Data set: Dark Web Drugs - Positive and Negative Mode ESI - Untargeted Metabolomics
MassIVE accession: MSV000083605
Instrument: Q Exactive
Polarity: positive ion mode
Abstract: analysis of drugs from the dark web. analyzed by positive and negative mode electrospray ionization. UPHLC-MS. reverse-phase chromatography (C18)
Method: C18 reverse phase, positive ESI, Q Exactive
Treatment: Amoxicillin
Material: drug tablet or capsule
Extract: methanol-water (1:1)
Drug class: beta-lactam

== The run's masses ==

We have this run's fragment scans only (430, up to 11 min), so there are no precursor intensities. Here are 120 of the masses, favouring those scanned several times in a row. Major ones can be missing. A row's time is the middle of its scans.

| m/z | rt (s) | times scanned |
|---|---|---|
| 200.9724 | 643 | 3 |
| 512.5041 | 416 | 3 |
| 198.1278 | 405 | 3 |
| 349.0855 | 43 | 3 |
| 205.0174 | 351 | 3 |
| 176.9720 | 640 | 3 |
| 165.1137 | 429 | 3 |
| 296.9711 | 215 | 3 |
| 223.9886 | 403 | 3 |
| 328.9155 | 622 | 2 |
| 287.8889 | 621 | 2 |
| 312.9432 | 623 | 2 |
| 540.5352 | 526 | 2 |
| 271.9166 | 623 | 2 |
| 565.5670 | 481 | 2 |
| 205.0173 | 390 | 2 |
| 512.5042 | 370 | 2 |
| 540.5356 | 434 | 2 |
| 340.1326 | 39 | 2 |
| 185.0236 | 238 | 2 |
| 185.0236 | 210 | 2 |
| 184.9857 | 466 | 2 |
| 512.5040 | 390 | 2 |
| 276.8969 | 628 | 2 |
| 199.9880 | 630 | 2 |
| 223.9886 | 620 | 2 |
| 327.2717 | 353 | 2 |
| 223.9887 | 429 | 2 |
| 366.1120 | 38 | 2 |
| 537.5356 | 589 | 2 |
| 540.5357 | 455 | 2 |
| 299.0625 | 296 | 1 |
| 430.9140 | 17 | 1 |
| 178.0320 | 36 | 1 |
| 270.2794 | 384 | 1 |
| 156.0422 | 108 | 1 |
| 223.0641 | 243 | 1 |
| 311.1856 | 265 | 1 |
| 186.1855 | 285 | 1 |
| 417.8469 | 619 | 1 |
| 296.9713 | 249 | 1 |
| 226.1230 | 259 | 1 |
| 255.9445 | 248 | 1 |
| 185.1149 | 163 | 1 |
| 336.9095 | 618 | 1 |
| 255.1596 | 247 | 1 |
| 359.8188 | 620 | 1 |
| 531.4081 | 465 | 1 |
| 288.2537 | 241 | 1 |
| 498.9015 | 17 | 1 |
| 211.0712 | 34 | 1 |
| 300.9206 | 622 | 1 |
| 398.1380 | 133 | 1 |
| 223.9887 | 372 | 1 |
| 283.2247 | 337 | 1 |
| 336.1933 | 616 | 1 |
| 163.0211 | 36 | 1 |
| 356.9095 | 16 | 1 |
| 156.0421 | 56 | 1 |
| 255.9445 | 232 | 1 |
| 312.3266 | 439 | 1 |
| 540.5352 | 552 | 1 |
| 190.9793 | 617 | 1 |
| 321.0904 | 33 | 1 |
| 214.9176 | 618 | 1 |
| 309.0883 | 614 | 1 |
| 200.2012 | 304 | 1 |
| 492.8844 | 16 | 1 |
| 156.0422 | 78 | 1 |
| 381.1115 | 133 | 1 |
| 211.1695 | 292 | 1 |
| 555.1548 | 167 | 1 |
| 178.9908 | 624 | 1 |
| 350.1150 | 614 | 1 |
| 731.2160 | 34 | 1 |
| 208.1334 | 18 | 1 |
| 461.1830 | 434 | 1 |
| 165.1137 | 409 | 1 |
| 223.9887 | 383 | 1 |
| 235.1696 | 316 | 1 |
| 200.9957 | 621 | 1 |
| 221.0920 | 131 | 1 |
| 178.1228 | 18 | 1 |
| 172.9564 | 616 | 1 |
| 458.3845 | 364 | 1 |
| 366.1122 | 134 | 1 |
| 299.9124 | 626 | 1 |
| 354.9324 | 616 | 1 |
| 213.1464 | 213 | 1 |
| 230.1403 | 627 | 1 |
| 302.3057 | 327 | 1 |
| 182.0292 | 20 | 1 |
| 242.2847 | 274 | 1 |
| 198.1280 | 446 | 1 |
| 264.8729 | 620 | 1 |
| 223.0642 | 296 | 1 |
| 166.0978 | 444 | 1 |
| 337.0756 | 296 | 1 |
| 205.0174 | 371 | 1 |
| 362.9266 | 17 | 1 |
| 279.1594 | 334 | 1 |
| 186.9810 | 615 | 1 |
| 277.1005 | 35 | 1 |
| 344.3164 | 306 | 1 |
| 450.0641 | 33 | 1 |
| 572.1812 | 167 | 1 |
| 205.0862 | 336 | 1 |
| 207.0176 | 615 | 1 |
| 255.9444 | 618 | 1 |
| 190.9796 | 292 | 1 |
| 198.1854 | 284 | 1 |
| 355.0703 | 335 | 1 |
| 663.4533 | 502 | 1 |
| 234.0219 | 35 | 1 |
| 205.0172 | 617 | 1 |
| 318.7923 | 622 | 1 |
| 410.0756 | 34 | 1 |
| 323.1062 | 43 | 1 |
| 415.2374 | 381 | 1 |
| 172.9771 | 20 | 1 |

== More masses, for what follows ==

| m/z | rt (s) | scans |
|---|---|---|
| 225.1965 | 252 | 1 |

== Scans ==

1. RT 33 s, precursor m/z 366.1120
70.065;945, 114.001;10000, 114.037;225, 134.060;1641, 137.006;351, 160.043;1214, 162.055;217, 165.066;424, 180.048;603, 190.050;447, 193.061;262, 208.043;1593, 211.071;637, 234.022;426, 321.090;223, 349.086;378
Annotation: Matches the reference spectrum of Amoxicillin. Formula C16H19N3O5S, ion [M+H]+, structure CC1(C)SC2C(NC(=O)C(N)c3ccc(O)cc3)C(=O)N2C1C(=O)O.

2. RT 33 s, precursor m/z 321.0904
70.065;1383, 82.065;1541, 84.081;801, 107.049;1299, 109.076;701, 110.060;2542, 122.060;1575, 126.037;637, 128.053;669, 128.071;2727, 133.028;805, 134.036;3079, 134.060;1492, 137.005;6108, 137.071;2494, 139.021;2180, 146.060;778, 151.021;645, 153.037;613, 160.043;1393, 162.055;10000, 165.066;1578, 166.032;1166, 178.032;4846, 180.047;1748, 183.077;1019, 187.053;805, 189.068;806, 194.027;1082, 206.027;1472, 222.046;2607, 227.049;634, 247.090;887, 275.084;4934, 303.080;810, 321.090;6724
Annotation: C15H17N2O4S+; most likely C15H16N2O4S as [M+H]+. No structure assigned. (p = 0.96).
Chance of each structure for C15H16N2O4S [M+H]+:
  6beta-[(p-hydroxybenzylidene)amino]penicillanic acid, CC1(C)SC2C(N=Cc3ccc(O)cc3)C(=O)N2C1C(=O)O, p=21%
  C=C(C)C(C(=O)O)N1C(=O)C2NC(c3ccc(O)cc3)SC21 (in silico), p=9%
  something else, p=70%

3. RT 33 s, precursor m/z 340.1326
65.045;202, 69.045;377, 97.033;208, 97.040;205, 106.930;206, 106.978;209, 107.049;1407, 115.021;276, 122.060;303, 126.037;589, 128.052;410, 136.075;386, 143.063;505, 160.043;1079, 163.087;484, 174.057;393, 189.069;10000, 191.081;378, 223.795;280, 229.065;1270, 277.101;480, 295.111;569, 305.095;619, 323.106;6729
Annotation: Precursor loses NH3 to 323.106. [M+H]+ of C15H21N3O4S, probably CC1(C)SC(CNC(=O)C(N)c2ccc(O)cc2)NC1C(=O)O. (p = 0.73). Likely class: Carboxylic acids and derivatives.
Chance of each structure for C15H21N3O4S [M+H]+:
  CC1(C)SC(CNC(=O)C(N)c2ccc(O)cc2)NC1C(=O)O, p=73%
  something else, p=27%

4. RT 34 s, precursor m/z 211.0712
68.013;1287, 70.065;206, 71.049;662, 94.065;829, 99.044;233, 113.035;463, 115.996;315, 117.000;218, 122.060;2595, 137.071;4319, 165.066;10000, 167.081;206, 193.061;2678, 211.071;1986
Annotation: C9H11N2O4+; most likely C9H10N2O4 as [M+H]+. No structure assigned. (p = 0.96)

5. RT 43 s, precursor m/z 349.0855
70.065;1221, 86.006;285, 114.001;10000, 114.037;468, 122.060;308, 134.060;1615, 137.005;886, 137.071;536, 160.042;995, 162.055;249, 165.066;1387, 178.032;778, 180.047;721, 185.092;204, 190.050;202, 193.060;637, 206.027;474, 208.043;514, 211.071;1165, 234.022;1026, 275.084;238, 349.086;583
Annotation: C16H17N2O5S+; most likely C16H16N2O5S as [M+H]+. No structure assigned. (p = 0.94) Likely class: Peptidomimetics.

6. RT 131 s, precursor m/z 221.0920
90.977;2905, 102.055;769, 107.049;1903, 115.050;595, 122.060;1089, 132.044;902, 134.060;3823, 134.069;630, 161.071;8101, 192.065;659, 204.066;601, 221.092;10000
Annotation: Precursor loses C2H4O2 to 161.071. C11H13N2O3+; most likely C11H12N2O3 as [M+H]+. No structure assigned. (p = 0.83)

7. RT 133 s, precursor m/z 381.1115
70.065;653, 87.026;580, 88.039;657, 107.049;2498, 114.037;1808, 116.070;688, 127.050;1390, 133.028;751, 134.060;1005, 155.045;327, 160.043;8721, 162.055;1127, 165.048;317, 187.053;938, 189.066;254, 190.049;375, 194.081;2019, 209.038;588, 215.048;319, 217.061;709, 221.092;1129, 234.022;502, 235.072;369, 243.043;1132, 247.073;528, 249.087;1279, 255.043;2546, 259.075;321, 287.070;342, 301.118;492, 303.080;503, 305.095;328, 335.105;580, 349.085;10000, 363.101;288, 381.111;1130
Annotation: C17H21N2O6S+; most likely C17H20N2O6S as [M+H]+. No structure assigned. (p = 0.99). Likely class: Peptidomimetics.
Chance of each structure for C17H20N2O6S [M+H]+:
  COC1(NC(=O)COc2ccccc2)C(=O)N2C(C(=O)O)C(C)(C)SC21, p=14%
  something else, p=86%

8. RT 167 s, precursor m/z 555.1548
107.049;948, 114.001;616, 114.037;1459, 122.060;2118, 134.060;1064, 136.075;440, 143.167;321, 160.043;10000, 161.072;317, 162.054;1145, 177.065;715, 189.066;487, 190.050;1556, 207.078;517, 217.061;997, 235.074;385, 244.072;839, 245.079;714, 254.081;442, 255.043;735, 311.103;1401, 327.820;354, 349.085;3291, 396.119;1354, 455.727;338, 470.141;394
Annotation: C26H27N4O8S+; most likely C26H26N4O8S as [M+H]+. No structure assigned. (p = 0.98) Likely class: Peptidomimetics.

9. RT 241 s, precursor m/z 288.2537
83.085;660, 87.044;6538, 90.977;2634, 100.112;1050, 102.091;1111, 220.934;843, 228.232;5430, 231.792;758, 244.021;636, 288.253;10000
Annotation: C16H34NO3+; most likely C16H33NO3 as [M+H]+. No structure assigned. (p = 0.92).
Chance of each structure for C16H33NO3 [M+H]+:
  CCCCCCCCCCN(CCO)CCOC(C)=O (in silico), p=20%
  something else, p=80%

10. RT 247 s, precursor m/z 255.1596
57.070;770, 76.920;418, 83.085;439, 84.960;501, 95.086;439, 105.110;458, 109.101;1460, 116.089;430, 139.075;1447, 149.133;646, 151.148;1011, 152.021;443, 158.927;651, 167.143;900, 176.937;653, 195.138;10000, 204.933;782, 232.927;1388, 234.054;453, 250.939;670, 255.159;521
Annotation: Precursor loses C2H4O2 to 195.138, C6H10O4 to 109.101. C14H23O4+; most likely C14H22O4 as [M+H]+. No structure assigned. (p = 0.89)

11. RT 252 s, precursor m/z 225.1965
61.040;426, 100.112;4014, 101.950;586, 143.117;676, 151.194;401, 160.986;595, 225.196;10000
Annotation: Best structure, with high confidence: Dicyclohexylurea, O=C(NC1CCCCC1)NC1CCCCC1 (C13H24N2O, [M+H]+). (p = 0.93). Likely class: Organic carbonic acids and derivatives.
Chance of each structure for C13H24N2O [M+H]+:
  Dicyclohexylurea, O=C(NC1CCCCC1)NC1CCCCC1, p=93%
  something else, p=7%

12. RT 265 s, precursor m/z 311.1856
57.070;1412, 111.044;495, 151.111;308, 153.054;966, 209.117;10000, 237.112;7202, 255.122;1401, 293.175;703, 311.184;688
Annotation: Precursor loses C4H8 to 255.122. C17H27O5+; most likely C17H26O5 as [M+H]+. No structure assigned. (p = 0.83)

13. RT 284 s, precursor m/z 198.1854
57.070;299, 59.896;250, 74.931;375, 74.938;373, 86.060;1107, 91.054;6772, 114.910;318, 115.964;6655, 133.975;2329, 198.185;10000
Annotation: [M+H]+ of C12H23NO; best candidate, uncertain: N-Octyl-2-pyrrolidone, CCCCCCCCN1CCCC1=O.

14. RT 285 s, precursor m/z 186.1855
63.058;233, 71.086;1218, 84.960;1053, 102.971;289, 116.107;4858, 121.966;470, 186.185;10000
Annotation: C11H24NO+; most likely C11H23NO as [M+H]+. No structure assigned. (p = 0.96).
Chance of each structure for C11H23NO [M+H]+:
  CCC(C)CNC(=O)C(C)C(C)C (in silico), p=12%
  N-[(2S)-2-methylbutyl]hexanamide, CCCCCC(=O)NCC(C)CC, p=8%
  3-methyl-N-(2-methylbutyl)pentanamide, CCC(C)CNC(=O)CC(C)CC, p=8%
  N-pentylhexanamide, CCCCCNC(=O)CCCCC, p=7%
  something else, p=65%

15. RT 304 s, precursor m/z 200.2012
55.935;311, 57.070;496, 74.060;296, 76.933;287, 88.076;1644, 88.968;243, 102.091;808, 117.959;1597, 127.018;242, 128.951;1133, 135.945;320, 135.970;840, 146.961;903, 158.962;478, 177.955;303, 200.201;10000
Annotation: Tentatively Dodecanamide, CCCCCCCCCCCC(N)=O or a related isomer (C12H25NO, [M+H]+).

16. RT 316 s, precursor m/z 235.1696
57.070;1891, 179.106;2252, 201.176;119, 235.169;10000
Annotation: Precursor loses C4H8 to 179.106. Tentatively 3,5-Ditert-butyl-4-hydroxybenzaldehyde, CC(C)(C)c1cc(C=O)cc(C(C)(C)C)c1O or a related isomer (C15H22O2, [M+H]+). (p = 0.52).
Chance of each structure for C15H22O2 [M+H]+:
  3,5-Ditert-butyl-4-hydroxybenzaldehyde, CC(C)(C)c1cc(C=O)cc(C(C)(C)C)c1O, p=48%
  3,5-Di-tert-butylsalicylaldehyde, CC(C)(C)c1cc(C=O)c(O)c(C(C)(C)C)c1, p=15%
  something else, p=37%

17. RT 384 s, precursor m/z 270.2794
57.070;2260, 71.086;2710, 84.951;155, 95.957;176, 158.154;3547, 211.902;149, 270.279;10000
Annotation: C17H36NO+; most likely C17H35NO as [M+H]+. No structure assigned. (p = 0.97).
Chance of each structure for C17H35NO [M+H]+:
  N,N-bis(2-ethylhexyl)formamide, CCCCC(CC)CN(C=O)CC(CC)CCCC, p=28%
  N,N-dioctylformamide, CCCCCCCCN(C=O)CCCCCCCC, p=6%
  N-octylnonanamide, CCCCCCCCNC(=O)CCCCCCCC, p=4%
  something else, p=62%

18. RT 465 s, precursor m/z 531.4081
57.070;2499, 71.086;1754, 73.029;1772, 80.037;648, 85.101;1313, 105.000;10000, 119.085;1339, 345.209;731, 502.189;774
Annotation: Likely CCCCCCCCCCCCOC(=O)CCSCCC(=O)OCCCCCCC(O)CCCCC or a close isomer (C30H58O5S, [M+H]+). (p = 0.84) Likely class: Carboxylic acids and derivatives.

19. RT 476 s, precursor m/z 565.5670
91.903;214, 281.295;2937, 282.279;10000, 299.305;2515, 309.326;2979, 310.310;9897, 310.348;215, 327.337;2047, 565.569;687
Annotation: Likely N-[2-(hexadecanoylamino)ethyl]octadecanamide, CCCCCCCCCCCCCCCCCC(=O)NCCNC(=O)CCCCCCCCCCCCCCC or a close isomer (C36H72N2O2, [M+H]+). (p = 0.73) Likely class: Fatty Acyls.

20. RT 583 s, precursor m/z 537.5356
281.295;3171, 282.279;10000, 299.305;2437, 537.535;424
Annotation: Likely N-[2-(hexadecanoylamino)ethyl]hexadecanamide, CCCCCCCCCCCCCCCC(=O)NCCNC(=O)CCCCCCCCCCCCCCC or a close isomer (C34H68N2O2, [M+H]+). (p = 0.73) Likely class: Fatty Acyls.

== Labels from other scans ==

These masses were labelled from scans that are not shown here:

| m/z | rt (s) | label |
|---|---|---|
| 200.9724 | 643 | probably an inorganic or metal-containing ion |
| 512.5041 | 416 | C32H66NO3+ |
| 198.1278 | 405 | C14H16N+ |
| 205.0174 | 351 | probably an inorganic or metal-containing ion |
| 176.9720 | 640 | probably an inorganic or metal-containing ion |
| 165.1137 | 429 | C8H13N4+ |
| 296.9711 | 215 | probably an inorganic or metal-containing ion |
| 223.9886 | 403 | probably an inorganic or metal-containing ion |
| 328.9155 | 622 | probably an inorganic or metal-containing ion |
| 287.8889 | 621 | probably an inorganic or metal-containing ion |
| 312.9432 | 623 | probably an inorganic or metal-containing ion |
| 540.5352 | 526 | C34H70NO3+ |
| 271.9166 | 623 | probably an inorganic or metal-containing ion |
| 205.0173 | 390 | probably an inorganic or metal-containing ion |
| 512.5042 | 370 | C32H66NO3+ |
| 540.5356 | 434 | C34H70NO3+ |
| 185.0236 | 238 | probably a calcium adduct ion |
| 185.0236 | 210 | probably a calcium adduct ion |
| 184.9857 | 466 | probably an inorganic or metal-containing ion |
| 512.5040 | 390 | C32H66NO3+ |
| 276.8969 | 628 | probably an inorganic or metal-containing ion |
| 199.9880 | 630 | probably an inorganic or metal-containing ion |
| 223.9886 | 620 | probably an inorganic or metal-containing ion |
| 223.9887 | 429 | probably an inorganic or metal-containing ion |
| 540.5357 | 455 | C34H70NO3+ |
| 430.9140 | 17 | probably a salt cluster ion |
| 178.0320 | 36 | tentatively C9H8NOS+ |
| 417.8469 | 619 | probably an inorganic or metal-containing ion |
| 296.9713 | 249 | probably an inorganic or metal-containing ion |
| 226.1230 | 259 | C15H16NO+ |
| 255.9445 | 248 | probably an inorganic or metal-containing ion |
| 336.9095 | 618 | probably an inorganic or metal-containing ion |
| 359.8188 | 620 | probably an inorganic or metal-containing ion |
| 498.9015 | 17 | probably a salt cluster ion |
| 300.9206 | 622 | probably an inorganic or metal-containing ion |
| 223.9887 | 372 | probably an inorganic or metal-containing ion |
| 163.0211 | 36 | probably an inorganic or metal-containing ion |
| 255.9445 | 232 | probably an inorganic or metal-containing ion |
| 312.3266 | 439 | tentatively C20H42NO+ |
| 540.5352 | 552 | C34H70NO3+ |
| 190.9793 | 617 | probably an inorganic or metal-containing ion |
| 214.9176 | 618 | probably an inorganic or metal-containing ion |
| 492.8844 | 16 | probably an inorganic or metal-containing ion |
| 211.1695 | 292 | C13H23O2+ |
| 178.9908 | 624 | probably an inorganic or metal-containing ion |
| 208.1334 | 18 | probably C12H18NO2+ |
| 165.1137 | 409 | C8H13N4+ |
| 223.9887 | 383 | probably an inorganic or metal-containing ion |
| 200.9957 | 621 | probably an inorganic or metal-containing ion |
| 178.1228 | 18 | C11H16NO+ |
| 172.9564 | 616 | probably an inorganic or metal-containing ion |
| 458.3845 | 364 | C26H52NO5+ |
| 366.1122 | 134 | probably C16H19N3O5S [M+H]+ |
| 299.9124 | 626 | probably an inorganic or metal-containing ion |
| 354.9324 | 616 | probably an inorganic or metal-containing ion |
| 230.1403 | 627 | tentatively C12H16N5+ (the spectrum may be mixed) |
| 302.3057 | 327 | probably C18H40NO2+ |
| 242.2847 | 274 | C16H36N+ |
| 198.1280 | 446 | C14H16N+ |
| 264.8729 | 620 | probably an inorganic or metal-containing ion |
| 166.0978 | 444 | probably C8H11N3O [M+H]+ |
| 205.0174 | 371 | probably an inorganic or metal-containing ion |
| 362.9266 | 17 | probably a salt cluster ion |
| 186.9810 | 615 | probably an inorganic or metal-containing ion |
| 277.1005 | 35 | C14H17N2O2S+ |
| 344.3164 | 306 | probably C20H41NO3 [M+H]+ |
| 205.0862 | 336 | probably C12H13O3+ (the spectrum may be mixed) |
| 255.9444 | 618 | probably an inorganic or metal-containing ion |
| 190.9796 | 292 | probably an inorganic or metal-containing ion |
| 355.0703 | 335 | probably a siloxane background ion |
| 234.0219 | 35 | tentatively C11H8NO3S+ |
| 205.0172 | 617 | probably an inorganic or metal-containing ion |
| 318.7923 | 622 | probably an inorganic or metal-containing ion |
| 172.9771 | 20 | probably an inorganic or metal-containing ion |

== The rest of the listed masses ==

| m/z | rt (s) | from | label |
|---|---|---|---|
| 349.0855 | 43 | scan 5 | probably C16H16N2O5S [M+H]+ |
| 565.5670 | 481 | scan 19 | likely N-[2-(hexadecanoylamino)ethyl]octadecanamide or an isomer, C36H72N2O2 [M+H]+, usually a lab contaminant |
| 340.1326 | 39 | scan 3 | likely CC1(C)SC(CNC(=O)C(N)c2ccc(O)cc2)NC1C(=O)O, C15H21N3O4S [M+H]+ |
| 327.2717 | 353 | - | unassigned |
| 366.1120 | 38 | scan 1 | putatively Amoxicillin, C16H19N3O5S [M+H]+ |
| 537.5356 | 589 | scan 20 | likely N-[2-(hexadecanoylamino)ethyl]hexadecanamide or an isomer, C34H68N2O2 [M+H]+, usually a lab contaminant |
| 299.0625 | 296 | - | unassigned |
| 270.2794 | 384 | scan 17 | probably C17H35NO [M+H]+ |
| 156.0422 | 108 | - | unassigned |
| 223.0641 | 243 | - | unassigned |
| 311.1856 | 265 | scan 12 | probably C17H26O5 [M+H]+ |
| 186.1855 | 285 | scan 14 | probably C11H23NO [M+H]+ |
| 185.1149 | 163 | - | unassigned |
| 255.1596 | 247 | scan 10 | probably C14H22O4 [M+H]+ |
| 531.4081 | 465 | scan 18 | likely CCCCCCCCCCCCOC(=O)CCSCCC(=O)OCCCCCCC(O)CCCCC or an isomer, C30H58O5S [M+H]+, usually a lab contaminant |
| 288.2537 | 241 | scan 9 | probably C16H33NO3 [M+H]+ |
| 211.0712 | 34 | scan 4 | probably C9H10N2O4 [M+H]+ |
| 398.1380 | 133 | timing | probably [M+NH4]+ of the molecule that gives 381.1115 (C17H20N2O6S) |
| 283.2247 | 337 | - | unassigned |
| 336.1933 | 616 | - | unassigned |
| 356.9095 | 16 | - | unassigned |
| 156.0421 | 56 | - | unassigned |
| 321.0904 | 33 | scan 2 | probably C15H16N2O4S [M+H]+ |
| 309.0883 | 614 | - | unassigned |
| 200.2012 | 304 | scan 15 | tentatively Dodecanamide or an isomer, C12H25NO [M+H]+, usually a lab contaminant |
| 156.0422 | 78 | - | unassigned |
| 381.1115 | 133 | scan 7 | probably C17H20N2O6S [M+H]+ |
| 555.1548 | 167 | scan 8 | probably C26H26N4O8S [M+H]+ |
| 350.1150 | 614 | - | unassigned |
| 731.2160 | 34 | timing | probably [2M+H]+ of the molecule that gives 366.1120 (putatively Amoxicillin) |
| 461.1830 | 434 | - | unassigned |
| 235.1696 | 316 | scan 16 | tentatively 3,5-Ditert-butyl-4-hydroxybenzaldehyde or an isomer, C15H22O2 [M+H]+, usually a lab contaminant |
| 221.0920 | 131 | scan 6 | probably C11H12N2O3 [M+H]+ |
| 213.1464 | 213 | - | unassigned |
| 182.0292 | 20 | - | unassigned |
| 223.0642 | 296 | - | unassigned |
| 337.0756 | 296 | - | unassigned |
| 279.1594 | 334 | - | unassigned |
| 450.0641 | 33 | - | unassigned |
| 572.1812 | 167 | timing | probably [M+NH4]+ of the molecule that gives 555.1548 (C26H26N4O8S) |
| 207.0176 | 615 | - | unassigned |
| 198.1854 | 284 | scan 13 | tentatively N-Octyl-2-pyrrolidone, C12H23NO [M+H]+, usually a lab contaminant |
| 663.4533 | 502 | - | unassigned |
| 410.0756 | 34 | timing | probably [M+2Na-H]+ of the molecule that gives 366.1120 (putatively Amoxicillin) |
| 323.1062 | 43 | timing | probably [M+H-NH3]+ of the molecule that gives 340.1326 (likely CC1(C)SC(CNC(=O)C(N)c2ccc(O)cc2)NC1C(=O)O) |
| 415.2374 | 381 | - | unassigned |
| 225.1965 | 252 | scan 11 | Dicyclohexylurea, C13H24N2O [M+H]+, usually a lab contaminant |

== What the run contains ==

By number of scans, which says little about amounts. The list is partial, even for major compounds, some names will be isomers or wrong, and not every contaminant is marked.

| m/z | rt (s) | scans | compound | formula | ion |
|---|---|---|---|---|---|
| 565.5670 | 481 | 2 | likely N-[2-(hexadecanoylamino)ethyl]octadecanamide or an isomer, usually a lab contaminant | C36H72N2O2 | [M+H]+ |
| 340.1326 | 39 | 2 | likely CC1(C)SC(CNC(=O)C(N)c2ccc(O)cc2)NC1C(=O)O | C15H21N3O4S | [M+H]+ |
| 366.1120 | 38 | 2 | putatively Amoxicillin | C16H19N3O5S | [M+H]+ |
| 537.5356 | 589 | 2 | likely N-[2-(hexadecanoylamino)ethyl]hexadecanamide or an isomer, usually a lab contaminant | C34H68N2O2 | [M+H]+ |
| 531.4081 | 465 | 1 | likely CCCCCCCCCCCCOC(=O)CCSCCC(=O)OCCCCCCC(O)CCCCC or an isomer, usually a lab contaminant | C30H58O5S | [M+H]+ |
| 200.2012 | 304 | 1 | tentatively Dodecanamide or an isomer, usually a lab contaminant | C12H25NO | [M+H]+ |
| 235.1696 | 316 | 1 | tentatively 3,5-Ditert-butyl-4-hydroxybenzaldehyde or an isomer, usually a lab contaminant | C15H22O2 | [M+H]+ |
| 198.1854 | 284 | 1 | tentatively N-Octyl-2-pyrrolidone, usually a lab contaminant | C12H23NO | [M+H]+ |
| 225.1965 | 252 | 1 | Dicyclohexylurea, usually a lab contaminant | C13H24N2O | [M+H]+ |